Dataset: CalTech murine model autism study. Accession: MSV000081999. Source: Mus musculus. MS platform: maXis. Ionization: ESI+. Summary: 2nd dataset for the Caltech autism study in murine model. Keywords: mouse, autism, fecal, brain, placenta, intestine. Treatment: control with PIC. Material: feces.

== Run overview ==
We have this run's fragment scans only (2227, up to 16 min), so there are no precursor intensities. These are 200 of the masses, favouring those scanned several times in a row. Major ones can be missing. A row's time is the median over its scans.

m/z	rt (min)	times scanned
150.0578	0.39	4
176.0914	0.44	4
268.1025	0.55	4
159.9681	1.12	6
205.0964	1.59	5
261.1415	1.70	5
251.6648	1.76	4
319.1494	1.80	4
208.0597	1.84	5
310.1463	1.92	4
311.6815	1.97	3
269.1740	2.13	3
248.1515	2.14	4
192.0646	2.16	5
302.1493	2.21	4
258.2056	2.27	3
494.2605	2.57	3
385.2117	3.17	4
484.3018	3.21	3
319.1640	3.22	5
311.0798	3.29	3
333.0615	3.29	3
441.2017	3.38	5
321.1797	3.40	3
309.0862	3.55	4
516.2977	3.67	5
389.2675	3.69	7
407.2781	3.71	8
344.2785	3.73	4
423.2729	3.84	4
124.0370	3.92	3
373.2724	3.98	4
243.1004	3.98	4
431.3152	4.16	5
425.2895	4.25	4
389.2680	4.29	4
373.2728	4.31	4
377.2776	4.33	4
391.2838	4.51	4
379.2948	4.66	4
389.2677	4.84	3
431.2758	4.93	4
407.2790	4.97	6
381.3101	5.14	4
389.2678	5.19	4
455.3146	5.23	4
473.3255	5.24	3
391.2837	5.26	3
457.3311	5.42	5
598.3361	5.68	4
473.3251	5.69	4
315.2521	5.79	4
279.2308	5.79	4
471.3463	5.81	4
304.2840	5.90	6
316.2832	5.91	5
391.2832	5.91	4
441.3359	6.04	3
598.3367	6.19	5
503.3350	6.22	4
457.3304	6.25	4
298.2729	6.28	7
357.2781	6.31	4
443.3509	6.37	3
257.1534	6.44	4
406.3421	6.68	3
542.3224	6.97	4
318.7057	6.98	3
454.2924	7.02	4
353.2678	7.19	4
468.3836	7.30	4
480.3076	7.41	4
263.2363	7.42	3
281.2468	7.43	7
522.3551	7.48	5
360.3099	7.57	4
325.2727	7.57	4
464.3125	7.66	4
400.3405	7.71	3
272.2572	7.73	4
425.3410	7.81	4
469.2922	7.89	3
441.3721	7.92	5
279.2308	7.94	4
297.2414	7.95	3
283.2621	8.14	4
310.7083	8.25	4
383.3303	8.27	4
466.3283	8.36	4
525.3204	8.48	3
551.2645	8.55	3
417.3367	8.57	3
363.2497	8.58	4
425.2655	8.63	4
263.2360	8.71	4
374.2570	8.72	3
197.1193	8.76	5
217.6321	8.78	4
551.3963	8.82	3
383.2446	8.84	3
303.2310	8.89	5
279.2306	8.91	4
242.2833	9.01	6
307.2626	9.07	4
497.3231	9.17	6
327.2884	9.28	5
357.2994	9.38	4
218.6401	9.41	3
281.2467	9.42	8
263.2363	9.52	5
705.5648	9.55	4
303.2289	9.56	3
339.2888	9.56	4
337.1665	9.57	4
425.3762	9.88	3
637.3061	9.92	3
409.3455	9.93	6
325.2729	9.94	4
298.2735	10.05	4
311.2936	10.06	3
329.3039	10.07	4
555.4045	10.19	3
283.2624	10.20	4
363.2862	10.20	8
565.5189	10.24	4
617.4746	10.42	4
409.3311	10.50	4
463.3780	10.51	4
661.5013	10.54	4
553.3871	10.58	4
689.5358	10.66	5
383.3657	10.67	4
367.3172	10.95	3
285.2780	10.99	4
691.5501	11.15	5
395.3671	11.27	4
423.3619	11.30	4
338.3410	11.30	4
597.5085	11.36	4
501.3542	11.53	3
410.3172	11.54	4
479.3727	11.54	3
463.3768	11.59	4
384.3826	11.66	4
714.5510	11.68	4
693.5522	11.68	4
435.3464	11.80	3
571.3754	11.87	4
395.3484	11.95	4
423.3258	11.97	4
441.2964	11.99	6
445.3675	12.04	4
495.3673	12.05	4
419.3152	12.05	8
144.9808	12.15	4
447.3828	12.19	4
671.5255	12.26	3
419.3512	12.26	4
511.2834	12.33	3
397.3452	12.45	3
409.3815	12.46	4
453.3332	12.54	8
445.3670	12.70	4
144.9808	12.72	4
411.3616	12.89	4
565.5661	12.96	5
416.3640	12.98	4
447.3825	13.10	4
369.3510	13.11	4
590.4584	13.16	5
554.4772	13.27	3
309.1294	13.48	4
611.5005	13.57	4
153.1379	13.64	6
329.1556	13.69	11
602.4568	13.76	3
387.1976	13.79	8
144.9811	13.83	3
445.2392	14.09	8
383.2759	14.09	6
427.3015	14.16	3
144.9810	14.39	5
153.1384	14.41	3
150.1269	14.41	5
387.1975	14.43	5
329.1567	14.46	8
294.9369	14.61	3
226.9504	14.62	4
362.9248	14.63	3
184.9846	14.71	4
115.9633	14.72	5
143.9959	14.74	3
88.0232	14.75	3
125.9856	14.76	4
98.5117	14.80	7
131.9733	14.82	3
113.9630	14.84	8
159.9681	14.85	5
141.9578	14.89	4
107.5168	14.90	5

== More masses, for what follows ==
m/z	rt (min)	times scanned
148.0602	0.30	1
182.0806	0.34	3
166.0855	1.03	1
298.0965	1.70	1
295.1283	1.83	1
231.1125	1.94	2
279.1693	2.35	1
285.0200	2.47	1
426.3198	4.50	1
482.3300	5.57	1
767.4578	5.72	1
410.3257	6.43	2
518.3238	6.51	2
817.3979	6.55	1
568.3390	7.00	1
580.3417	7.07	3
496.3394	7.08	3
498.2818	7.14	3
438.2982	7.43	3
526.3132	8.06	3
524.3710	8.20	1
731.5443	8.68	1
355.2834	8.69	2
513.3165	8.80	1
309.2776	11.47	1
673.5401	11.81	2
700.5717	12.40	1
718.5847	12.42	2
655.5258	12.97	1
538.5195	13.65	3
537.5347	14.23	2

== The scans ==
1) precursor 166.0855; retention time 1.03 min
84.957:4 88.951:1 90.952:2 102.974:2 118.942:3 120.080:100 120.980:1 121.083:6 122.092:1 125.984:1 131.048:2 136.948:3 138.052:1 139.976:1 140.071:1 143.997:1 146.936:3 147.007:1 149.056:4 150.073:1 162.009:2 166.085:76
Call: Best structure, with high confidence: Phenylalanine, NC(Cc1ccccc1)C(=O)O (C9H11NO2, [M+H]+). Likely class: Carboxylic acids and derivatives. This scan alone may not settle the call.
Possible structures for C9H11NO2 [M+H]+ (probability):
  Phenylalanine, NC(Cc1ccccc1)C(=O)O, p=92%
  none of these, p=8%
Assigned peaks:
  120.080: C8H10N+ phenylalanine immonium
  166.085: precursor

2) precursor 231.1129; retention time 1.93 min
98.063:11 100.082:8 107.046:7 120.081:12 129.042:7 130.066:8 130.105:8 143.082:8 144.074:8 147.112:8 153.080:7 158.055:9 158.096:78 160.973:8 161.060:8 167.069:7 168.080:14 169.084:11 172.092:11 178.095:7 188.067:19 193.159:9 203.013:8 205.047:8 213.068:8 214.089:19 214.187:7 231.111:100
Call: Tentatively Tetrahydroharman-3-carboxylic acid, CC1NC(C(=O)O)Cc2c1[nH]c1ccccc21 or a related isomer (C13H14N2O2, [M+H]+).

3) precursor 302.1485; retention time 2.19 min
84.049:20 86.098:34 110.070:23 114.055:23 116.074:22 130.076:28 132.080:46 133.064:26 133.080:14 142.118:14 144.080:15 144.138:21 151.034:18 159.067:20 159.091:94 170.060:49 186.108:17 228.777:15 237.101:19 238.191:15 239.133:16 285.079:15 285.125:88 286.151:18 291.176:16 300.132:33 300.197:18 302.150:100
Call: Likely trp-pro, NC(Cc1c[nH]c2ccccc12)C(=O)N1CCCC1C(=O)O or a close isomer (C16H19N3O3, [M+H]+).

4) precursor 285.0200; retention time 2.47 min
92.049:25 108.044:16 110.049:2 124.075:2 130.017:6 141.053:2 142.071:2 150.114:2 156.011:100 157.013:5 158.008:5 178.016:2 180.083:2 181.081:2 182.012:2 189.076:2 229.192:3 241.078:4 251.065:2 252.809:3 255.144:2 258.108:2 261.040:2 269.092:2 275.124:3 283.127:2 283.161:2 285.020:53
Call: [M+H]+ of C10H9ClN4O2S, probably Sulfachloropyridazine, Nc1ccc(S(=O)(=O)Nc2ccc(Cl)nn2)cc1. This scan alone may not settle the call.
Possible structures for C10H9ClN4O2S [M+H]+ (probability):
  Sulfachloropyridazine, Nc1ccc(S(=O)(=O)Nc2ccc(Cl)nn2)cc1, p=74%
  Sulfaclozine, Nc1ccc(S(=O)(=O)Nc2cncc(Cl)n2)cc1, p=10%
  none of these, p=16%
Assigned peaks:
  92.049: C6H6N+ (piece *c1ccc(N)cc1)
  108.044: C6H6NO+
  156.011: C6H6NO2S+ (piece *S(=O)(=O)c1ccc(N)cc1)
  285.020: precursor

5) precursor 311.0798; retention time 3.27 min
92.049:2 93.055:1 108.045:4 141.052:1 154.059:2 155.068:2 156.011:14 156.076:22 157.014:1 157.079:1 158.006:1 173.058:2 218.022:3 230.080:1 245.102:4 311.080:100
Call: C12H14N4O4S, seen as [M+H]+. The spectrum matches Sulfadimethoxine, COc1cc(NS(=O)(=O)c2ccc(N)cc2)nc(OC)n1 (MSI level 2). Ambiguous: Sulfadoxine (COc1ncnc(NS(=O)(=O)c2ccc(N)cc2)c1OC) fits too.
Assigned peaks:
  92.049: C6H6N+
  108.045: C6H6NO+
  156.011: C6H6NO2S+
  156.076: C6H10N3O2+
  218.022: C6H8N3O4S+
  245.102: C12H13N4O2+
  311.080: precursor

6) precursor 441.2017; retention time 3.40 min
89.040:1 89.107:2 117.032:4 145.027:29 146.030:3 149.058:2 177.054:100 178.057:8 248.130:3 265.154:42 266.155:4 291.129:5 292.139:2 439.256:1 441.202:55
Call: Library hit: Diferuloyl putrescine; C24H28N2O6; [M+H]+; c1(C=CC(=O)NCCCCNC(=O)C=Cc2ccc(O)c(OC)c2)ccc(O)c(OC)c1.
Assigned peaks:
  117.032: C8H5O+
  145.027: C9H5O2+
  177.054: C10H9O3+ feruloyl acylium
  265.154: C14H21N2O3+ (piece *NCCCCNC(=O)C=Cc1ccc(O)c(OC)c1)
  441.202: precursor

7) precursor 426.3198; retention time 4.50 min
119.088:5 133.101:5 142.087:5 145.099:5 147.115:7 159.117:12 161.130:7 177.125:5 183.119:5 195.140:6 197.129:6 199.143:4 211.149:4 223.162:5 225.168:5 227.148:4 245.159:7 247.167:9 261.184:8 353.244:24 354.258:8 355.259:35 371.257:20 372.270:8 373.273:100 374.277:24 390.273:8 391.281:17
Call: Likely cholic acid, CC(CCC(=O)O)C1CCC2C3C(O)CC4CC(O)CCC4(C)C3CC(O)C12C or a close isomer (C24H40O5, [M+NH4]+). Likely class: Steroids and steroid derivatives. This scan alone may not settle the call.
Possible structures for C24H40O5 [M+NH4]+ (probability):
  cholic acid, CC(CCC(=O)O)C1CCC2C3C(O)CC4CC(O)CCC4(C)C3CC(O)C12C, p=20%
  Muricholic acid, CC(CCC(=O)O)C1CCC2C3C(O)C(O)C4CC(O)CCC4(C)C3CCC12C, p=9%
  1,3,12-Trihydroxycholan-24-oic acid, CC(CCC(=O)O)C1CCC2C3CCC4CC(O)CC(O)C4(C)C3CC(O)C12C, p=3%
  6a,12a-Dihydroxylithocholic acid, CC(CCC(=O)O)C1CCC2C3CC(O)C4CC(O)CCC4(C)C3CC(O)C12C, p=3%
  none of these, p=65%
Assigned peaks:
  133.101: C10H13+
  159.117: C12H15+
  373.273: C24H37O3+
  391.281: C24H39O4+

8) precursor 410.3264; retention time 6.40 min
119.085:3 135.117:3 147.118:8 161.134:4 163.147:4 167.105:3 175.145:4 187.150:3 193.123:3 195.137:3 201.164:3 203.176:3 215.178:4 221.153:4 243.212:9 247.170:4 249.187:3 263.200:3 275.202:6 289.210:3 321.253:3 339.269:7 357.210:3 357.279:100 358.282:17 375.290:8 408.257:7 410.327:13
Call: Likely ChenoDeoxyCholic acid, CC(CCC(=O)O)C1CCC2C3C(O)CC4CC(O)CCC4(C)C3CCC12C or a close isomer (C24H40O4, [M+NH4]+). This scan alone may not settle the call.
Assigned peaks:
  163.147: C12H19+
  215.178: C16H23+
  357.279: C24H37O2+
  375.290: C24H39O3+
  410.327: precursor

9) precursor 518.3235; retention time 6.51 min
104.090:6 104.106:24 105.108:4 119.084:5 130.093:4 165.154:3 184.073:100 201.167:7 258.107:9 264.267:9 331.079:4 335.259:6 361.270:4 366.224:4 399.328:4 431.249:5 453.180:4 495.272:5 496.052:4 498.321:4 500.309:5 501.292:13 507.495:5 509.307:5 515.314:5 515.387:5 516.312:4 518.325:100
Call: Lipid: LPC 18:3 (C26H48NO7P, [M+H]+).
Assigned peaks:
  104.106: C5H14NO+
  119.084: C9H11+
  184.073: C5H15NO4P+
  264.267: C18H34N+
  500.309: C26H47NO6P+
  518.325: precursor

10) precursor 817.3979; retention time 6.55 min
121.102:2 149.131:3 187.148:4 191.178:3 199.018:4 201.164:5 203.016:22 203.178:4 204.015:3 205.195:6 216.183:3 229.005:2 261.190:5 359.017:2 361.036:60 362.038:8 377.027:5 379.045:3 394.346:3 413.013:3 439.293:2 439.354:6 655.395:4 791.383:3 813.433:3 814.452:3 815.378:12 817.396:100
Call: Tentatively Betavulgaroside IV, CC1(C)CCC2(C(=O)O)CCC3(C)C(=CCC4C5(C)CCC(OC6OC(C(=O)O)C(O)C(OC(OCC(=O)O)C(O)C(=O)O)C6O)C(C)(C)C5CCC43C)C2C1 or a related isomer (C41H62O15, [M+Na]+).
Assigned peaks:
  149.131: C11H17+
  187.148: C14H19+
  191.178: C14H23+
  201.164: C15H21+
  203.016: C5H8NaO7+
  203.178: C15H23+
  205.195: C15H25+
  361.036: C11H14NaO12+
  817.396: precursor

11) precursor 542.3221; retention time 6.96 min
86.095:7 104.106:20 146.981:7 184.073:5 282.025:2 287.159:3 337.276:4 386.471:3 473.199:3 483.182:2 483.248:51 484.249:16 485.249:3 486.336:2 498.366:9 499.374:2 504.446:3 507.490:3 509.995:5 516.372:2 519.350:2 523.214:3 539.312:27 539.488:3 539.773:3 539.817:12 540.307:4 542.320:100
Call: A weak lead: LPC 18:2, C26H50NO7P, [M+Na]+.
Assigned peaks:
  86.095: C5H12N+
  104.106: C5H14NO+
  146.981: C2H5NaO4P+
  483.248: C23H41NaO7P+
  542.320: precursor

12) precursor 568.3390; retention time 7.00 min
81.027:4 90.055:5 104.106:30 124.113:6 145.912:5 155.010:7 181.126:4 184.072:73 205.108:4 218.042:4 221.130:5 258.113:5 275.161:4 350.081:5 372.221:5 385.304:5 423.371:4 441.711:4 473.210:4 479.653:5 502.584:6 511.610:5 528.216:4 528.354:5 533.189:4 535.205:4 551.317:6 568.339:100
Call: lysophosphatidylcholine; LPC 22:6; C30H50NO7P; [M+H]+.
Assigned peaks:
  90.055: C3H8NO2+
  104.106: C5H14NO+
  155.010: C3H8O5P+
  184.072: C5H15NO4P+
  218.042: C4H13NO7P+
  221.130: C10H22O3P+
  258.113: C15H16NO3+
  568.339: precursor

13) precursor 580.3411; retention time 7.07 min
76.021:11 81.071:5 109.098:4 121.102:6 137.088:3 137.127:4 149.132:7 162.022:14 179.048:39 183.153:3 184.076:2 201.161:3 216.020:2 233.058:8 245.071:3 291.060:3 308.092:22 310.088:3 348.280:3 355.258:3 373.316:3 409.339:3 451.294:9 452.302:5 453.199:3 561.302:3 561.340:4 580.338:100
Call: Tentatively CC(C)=CCCC(C)=CCCC(C)=CCCC(C)=CCSCC(NC(=O)CCC(N)C(=O)O)C(=O)NCC(=O)O or a related isomer (C30H49N3O6S, [M+H]+).
Assigned peaks:
  76.021: C2H6NS+
  149.132: C11H17+
  162.022: C5H8NO3S+
  291.060: C13H11N2O6+
  308.092: C15H18NO4S+
  310.088: C18H16NO2S+
  355.258: C19H35N2O4+
  409.339: C24H45N2O3+
  451.294: C28H39N2O3+
  452.302: C22H46NO6S+
  580.338: precursor

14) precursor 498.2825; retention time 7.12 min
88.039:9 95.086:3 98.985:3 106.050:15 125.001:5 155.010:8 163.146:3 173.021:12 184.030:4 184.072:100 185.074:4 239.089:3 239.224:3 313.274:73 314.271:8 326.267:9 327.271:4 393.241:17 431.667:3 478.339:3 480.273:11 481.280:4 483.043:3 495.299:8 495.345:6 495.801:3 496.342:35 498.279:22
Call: A weak lead: LPS 16:0, C22H44NO9P, [M+H]+.
Assigned peaks:
  88.039: C3H6NO2+
  106.050: C3H8NO3+
  155.010: C3H8O5P+
  184.072: C5H15NO4P+
  313.274: C19H37O3+
  326.267: C19H36NO3+
  498.279: precursor

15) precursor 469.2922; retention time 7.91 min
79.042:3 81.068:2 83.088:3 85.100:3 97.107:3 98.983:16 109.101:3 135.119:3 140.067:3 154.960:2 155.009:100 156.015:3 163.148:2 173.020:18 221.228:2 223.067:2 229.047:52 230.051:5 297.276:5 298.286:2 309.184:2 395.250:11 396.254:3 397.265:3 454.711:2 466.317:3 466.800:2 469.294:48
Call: A weak lead: LPG O-16:1, C22H45O8P, [M+H]+. This scan alone may not settle the call.
Assigned peaks:
  155.009: C3H8O5P+
  173.020: C3H10O6P+
  229.047: C6H14O7P+
  297.276: C19H37O2+
  469.294: precursor

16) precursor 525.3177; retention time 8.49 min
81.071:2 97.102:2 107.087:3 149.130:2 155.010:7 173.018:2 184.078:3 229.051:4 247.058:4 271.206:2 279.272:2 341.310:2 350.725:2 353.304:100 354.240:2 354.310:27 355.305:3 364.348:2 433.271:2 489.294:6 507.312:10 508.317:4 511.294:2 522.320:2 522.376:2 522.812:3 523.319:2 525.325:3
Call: A weak lead: LPG 19:1, C25H49O9P, [M+H]+.
Assigned peaks:
  155.010: C3H8O5P+
  353.304: C22H41O3+
  489.294: C25H46O7P+

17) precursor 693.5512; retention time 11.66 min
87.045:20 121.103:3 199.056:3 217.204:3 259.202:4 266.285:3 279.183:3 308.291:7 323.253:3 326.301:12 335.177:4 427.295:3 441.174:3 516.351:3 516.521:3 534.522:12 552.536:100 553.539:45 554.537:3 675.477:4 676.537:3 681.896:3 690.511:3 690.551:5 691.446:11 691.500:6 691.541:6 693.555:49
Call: A weak lead: PE-Cer 35:0;O3, C37H77N2O7P, [M+H]+. This scan alone may not settle the call.
Assigned peaks:
  87.045: C4H7O2+
  534.522: C35H68NO2+
  693.555: precursor

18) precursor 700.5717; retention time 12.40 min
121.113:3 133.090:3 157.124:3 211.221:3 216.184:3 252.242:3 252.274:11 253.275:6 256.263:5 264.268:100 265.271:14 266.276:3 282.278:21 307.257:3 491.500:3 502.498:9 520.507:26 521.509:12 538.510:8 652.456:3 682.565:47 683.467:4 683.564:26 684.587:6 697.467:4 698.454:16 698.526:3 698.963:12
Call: HexCer 18:1;O2/16:0, C40H77NO8, [M+H]+; hexosylceramide by its class-specific fragments.
Assigned peaks:
  256.263: C16H34NO+
  264.268: C18H34N+
  282.278: C18H36NO+
  502.498: C34H64NO+
  520.507: C34H66NO2+

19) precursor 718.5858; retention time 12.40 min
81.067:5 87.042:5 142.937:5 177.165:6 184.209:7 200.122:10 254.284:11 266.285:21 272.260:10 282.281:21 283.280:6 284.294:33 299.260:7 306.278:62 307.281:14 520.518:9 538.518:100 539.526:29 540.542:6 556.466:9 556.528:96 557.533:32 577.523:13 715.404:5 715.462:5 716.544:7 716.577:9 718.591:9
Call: A weak lead: HexCer 34:0;O3, C40H79NO9, [M+H]+.
Assigned peaks:
  254.284: C17H36N+
  284.294: C18H38NO+
  306.278: C20H36NO+
  538.518: C34H68NO3+
  556.528: C34H70NO4+

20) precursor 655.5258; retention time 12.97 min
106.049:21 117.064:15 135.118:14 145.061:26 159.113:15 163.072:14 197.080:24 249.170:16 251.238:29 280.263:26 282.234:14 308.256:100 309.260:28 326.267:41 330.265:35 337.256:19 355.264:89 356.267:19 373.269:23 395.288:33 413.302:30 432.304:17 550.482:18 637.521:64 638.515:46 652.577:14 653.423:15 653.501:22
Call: Likely NAGlySer 15:0/17:0, CCCCCCCCCCCCCCC(=O)OC(CCCCCCCC)CCCCCCCC(=O)NCC(=O)NC(CO)C(=O)O or a close isomer (C37H70N2O7, [M+H]+).

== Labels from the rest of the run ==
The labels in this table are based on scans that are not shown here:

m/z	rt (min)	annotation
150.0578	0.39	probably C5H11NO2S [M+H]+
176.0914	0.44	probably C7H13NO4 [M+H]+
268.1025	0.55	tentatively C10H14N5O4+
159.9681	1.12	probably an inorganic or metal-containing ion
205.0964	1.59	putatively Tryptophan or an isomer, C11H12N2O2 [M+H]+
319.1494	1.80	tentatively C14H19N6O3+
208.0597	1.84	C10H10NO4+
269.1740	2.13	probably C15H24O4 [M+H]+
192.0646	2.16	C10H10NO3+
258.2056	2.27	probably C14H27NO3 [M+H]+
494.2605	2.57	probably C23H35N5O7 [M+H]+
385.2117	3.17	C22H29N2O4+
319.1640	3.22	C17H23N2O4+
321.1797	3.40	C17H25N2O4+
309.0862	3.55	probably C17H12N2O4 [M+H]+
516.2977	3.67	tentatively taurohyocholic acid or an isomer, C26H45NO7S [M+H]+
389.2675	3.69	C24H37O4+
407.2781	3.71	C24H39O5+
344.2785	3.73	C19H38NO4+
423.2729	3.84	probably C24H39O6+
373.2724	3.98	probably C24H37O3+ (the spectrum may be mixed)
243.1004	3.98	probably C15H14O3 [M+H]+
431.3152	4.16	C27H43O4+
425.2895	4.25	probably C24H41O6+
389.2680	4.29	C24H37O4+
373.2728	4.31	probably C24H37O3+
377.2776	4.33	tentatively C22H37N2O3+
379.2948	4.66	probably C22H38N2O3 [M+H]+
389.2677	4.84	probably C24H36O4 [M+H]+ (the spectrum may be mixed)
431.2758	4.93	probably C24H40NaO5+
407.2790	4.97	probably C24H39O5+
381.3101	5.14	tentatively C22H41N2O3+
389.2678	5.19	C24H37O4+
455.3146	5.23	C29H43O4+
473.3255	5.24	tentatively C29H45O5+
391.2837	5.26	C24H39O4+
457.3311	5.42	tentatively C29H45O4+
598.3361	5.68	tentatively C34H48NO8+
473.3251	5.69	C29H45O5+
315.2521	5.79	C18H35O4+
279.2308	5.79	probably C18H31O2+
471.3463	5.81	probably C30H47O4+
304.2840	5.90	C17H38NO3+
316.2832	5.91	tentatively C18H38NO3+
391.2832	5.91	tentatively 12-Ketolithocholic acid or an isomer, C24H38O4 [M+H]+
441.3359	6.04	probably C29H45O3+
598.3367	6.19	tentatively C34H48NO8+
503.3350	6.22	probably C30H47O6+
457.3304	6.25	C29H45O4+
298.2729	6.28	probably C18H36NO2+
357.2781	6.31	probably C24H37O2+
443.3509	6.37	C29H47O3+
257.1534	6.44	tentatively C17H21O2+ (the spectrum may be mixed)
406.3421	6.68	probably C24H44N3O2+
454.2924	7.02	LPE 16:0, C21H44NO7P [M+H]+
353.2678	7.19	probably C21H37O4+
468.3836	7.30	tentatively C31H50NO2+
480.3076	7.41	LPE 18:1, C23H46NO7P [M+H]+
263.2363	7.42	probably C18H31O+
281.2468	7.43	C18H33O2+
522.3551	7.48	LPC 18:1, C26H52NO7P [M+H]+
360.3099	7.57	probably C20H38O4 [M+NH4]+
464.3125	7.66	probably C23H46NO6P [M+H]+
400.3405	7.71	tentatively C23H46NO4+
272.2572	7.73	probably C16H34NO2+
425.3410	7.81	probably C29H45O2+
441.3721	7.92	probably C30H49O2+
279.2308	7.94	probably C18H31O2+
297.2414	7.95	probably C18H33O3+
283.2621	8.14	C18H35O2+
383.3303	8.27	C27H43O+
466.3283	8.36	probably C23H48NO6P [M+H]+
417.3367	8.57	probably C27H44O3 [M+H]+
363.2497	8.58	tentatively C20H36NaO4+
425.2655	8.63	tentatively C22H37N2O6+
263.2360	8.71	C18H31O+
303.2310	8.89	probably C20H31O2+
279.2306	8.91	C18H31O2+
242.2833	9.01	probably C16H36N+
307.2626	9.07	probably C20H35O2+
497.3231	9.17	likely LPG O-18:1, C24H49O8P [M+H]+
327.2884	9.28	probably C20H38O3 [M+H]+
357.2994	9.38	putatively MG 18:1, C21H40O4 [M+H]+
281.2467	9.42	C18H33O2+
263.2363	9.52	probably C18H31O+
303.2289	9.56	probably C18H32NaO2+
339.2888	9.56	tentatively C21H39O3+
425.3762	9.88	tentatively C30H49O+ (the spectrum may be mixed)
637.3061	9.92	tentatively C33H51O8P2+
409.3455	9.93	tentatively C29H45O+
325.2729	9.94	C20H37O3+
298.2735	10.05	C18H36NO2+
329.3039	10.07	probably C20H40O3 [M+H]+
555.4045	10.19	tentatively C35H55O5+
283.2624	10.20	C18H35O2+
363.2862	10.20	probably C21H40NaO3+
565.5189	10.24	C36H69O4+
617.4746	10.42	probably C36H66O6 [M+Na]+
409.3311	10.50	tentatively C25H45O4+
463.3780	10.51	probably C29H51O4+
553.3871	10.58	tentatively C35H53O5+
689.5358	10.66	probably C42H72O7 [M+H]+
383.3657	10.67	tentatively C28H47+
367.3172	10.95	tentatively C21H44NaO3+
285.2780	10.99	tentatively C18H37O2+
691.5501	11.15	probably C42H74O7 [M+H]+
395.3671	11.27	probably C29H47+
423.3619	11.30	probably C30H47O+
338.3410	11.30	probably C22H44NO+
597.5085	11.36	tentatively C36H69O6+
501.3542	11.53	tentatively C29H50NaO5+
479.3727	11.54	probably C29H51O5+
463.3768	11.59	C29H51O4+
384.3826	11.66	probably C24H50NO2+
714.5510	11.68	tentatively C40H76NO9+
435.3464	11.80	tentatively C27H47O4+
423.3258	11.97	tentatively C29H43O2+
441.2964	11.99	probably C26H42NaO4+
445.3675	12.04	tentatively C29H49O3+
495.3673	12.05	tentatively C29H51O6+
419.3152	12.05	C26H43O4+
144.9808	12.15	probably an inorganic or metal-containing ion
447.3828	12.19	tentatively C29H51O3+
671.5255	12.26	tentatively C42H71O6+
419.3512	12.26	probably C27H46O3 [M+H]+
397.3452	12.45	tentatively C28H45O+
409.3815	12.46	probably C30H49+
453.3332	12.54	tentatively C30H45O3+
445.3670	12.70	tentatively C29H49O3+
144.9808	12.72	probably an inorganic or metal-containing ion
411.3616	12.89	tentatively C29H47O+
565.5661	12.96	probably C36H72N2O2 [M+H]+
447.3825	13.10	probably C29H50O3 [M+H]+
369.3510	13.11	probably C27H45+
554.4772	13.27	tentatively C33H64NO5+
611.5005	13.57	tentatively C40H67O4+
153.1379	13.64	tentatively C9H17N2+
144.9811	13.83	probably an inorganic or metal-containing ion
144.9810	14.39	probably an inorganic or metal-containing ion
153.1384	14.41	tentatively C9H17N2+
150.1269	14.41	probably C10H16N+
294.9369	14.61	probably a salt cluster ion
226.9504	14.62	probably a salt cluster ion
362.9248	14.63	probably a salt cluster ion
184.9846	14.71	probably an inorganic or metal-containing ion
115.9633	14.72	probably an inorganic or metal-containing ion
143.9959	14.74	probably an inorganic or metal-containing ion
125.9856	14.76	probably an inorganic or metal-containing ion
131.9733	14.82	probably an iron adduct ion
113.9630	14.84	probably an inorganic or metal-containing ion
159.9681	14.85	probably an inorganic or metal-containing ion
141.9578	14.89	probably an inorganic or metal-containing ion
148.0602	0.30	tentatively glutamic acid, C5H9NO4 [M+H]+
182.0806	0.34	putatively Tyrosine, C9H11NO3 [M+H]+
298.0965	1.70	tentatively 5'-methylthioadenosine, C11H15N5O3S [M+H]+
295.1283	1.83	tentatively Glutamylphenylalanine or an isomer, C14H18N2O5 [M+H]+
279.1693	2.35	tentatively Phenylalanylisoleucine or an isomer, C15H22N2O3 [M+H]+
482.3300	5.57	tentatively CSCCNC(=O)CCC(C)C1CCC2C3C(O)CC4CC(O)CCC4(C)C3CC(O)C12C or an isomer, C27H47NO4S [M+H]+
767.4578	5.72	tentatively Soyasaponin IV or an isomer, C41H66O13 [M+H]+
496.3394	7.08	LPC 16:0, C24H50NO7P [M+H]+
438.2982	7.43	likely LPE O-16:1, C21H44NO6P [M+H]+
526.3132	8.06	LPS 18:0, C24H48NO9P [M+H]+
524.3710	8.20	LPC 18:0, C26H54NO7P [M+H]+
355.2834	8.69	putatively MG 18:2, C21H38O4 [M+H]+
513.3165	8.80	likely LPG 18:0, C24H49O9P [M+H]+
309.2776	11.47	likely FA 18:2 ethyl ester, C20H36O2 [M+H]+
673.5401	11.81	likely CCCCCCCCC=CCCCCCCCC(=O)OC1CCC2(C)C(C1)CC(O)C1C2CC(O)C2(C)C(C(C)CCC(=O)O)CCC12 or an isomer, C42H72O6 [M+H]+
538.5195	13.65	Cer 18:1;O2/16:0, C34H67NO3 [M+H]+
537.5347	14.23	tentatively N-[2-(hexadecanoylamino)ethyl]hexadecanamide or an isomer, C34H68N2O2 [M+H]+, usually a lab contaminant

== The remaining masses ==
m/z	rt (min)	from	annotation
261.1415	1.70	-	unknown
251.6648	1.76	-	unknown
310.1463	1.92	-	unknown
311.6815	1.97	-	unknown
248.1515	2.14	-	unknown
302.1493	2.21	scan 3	likely trp-pro or an isomer, C16H19N3O3 [M+H]+
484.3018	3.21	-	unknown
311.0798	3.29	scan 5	putatively Sulfadimethoxine or an isomer, C12H14N4O4S [M+H]+, often an added standard
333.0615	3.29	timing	probably [M+Na]+ of the molecule that gives 311.0798 (putatively Sulfadimethoxine or an isomer), often an added standard
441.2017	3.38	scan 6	putatively Diferuloyl putrescine, C24H28N2O6 [M+H]+
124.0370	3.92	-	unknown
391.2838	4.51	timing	probably [M+H-H2O]+ of the molecule that gives 426.3198 (likely cholic acid or an isomer)
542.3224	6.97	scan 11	tentatively LPC 18:2, C26H50NO7P [M+Na]+
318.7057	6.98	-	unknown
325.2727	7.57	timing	probably [M+H-H2O]+ of the molecule that gives 360.3099 (C20H38O4)
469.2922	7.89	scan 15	tentatively LPG O-16:1, C22H45O8P [M+H]+
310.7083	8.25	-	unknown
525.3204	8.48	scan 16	tentatively LPG 19:1, C25H49O9P [M+H]+
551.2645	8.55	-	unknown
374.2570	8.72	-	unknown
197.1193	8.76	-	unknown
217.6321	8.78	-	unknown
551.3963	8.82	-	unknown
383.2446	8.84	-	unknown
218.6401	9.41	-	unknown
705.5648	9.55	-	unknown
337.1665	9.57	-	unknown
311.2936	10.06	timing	probably [M+H-H2O]+ of the molecule that gives 329.3039 (C20H40O3)
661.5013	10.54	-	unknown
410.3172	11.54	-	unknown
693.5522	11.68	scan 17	tentatively PE-Cer 35:0;O3, C37H77N2O7P [M+H]+
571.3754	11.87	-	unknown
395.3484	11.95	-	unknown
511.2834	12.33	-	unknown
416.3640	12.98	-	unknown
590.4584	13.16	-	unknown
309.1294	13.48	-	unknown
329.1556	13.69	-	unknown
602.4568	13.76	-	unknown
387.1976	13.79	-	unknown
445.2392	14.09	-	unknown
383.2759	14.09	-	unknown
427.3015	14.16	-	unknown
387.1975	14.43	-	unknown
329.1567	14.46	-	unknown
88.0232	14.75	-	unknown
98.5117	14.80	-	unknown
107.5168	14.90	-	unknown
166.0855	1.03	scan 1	likely Phenylalanine, C9H11NO2 [M+H]+
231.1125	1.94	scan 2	tentatively Tetrahydroharman-3-carboxylic acid or an isomer, C13H14N2O2 [M+H]+
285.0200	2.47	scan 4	likely Sulfachloropyridazine, C10H9ClN4O2S [M+H]+, often an added standard
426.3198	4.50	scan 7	likely cholic acid or an isomer, C24H40O5 [M+NH4]+
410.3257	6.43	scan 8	likely ChenoDeoxyCholic acid or an isomer, C24H40O4 [M+NH4]+
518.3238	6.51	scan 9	LPC 18:3, C26H48NO7P [M+H]+
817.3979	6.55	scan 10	tentatively Betavulgaroside IV or an isomer, C41H62O15 [M+Na]+
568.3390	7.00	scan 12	LPC 22:6, C30H50NO7P [M+H]+
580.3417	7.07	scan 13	tentatively CC(C)=CCCC(C)=CCCC(C)=CCCC(C)=CCSCC(NC(=O)CCC(N)C(=O)O)C(=O)NCC(=O)O or an isomer, C30H49N3O6S [M+H]+
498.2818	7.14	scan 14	tentatively LPS 16:0, C22H44NO9P [M+H]+
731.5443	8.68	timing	probably [2M+Na]+ of the molecule that gives 355.2834 (putatively MG 18:2)
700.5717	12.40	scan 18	HexCer 18:1;O2/16:0, C40H77NO8 [M+H]+
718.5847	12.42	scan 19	tentatively HexCer 34:0;O3, C40H79NO9 [M+H]+
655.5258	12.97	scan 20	likely NAGlySer 15:0/17:0 or an isomer, C37H70N2O7 [M+H]+

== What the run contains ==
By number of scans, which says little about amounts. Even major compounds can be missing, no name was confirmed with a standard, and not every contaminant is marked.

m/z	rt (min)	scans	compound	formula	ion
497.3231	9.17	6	likely LPG O-18:1	C24H49O8P	[M+H]+
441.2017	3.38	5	putatively Diferuloyl putrescine	C24H28N2O6	[M+H]+
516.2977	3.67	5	tentatively taurohyocholic acid or an isomer	C26H45NO7S	[M+H]+
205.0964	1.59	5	putatively Tryptophan or an isomer	C11H12N2O2	[M+H]+
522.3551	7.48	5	LPC 18:1	C26H52NO7P	[M+H]+
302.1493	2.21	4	likely trp-pro or an isomer	C16H19N3O3	[M+H]+
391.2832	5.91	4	tentatively 12-Ketolithocholic acid or an isomer	C24H38O4	[M+H]+
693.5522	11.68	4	tentatively PE-Cer 35:0;O3	C37H77N2O7P	[M+H]+
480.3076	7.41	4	LPE 18:1	C23H46NO7P	[M+H]+
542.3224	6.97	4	tentatively LPC 18:2	C26H50NO7P	[M+Na]+
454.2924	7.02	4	LPE 16:0	C21H44NO7P	[M+H]+
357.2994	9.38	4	putatively MG 18:1	C21H40O4	[M+H]+
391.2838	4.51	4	likely cholic acid or an isomer	C24H40O5	probably [M+H-H2O]+
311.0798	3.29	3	putatively Sulfadimethoxine or an isomer, often an added standard	C12H14N4O4S	[M+H]+
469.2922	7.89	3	tentatively LPG O-16:1	C22H45O8P	[M+H]+
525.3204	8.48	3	tentatively LPG 19:1	C25H49O9P	[M+H]+
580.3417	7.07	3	tentatively CC(C)=CCCC(C)=CCCC(C)=CCCC(C)=CCSCC(NC(=O)CCC(N)C(=O)O)C(=O)NCC(=O)O or an isomer	C30H49N3O6S	[M+H]+
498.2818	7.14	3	tentatively LPS 16:0	C22H44NO9P	[M+H]+
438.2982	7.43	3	likely LPE O-16:1	C21H44NO6P	[M+H]+
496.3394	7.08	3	LPC 16:0	C24H50NO7P	[M+H]+
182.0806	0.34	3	putatively Tyrosine	C9H11NO3	[M+H]+
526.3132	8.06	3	LPS 18:0	C24H48NO9P	[M+H]+
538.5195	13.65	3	Cer 18:1;O2/16:0	C34H67NO3	[M+H]+
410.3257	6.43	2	likely ChenoDeoxyCholic acid or an isomer	C24H40O4	[M+NH4]+
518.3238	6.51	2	LPC 18:3	C26H48NO7P	[M+H]+
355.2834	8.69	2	putatively MG 18:2	C21H38O4	[M+H]+
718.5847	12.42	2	tentatively HexCer 34:0;O3	C40H79NO9	[M+H]+
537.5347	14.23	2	tentatively N-[2-(hexadecanoylamino)ethyl]hexadecanamide or an isomer, usually a lab contaminant	C34H68N2O2	[M+H]+
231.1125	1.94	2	tentatively Tetrahydroharman-3-carboxylic acid or an isomer	C13H14N2O2	[M+H]+
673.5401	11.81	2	likely CCCCCCCCC=CCCCCCCCC(=O)OC1CCC2(C)C(C1)CC(O)C1C2CC(O)C2(C)C(C(C)CCC(=O)O)CCC12 or an isomer	C42H72O6	[M+H]+
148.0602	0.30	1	tentatively glutamic acid	C5H9NO4	[M+H]+
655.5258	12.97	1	likely NAGlySer 15:0/17:0 or an isomer	C37H70N2O7	[M+H]+
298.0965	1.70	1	tentatively 5'-methylthioadenosine	C11H15N5O3S	[M+H]+
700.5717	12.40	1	HexCer 18:1;O2/16:0	C40H77NO8	[M+H]+
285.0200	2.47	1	likely Sulfachloropyridazine, often an added standard	C10H9ClN4O2S	[M+H]+
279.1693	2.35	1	tentatively Phenylalanylisoleucine or an isomer	C15H22N2O3	[M+H]+
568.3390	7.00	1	LPC 22:6	C30H50NO7P	[M+H]+
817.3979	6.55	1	tentatively Betavulgaroside IV or an isomer	C41H62O15	[M+Na]+
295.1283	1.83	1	tentatively Glutamylphenylalanine or an isomer	C14H18N2O5	[M+H]+
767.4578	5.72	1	tentatively Soyasaponin IV or an isomer	C41H66O13	[M+H]+
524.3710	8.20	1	LPC 18:0	C26H54NO7P	[M+H]+
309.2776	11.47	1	likely FA 18:2 ethyl ester	C20H36O2	[M+H]+
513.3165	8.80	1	likely LPG 18:0	C24H49O9P	[M+H]+
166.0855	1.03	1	likely Phenylalanine	C9H11NO2	[M+H]+
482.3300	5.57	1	tentatively CSCCNC(=O)CCC(C)C1CCC2C3C(O)CC4CC(O)CCC4(C)C3CC(O)C12C or an isomer	C27H47NO4S	[M+H]+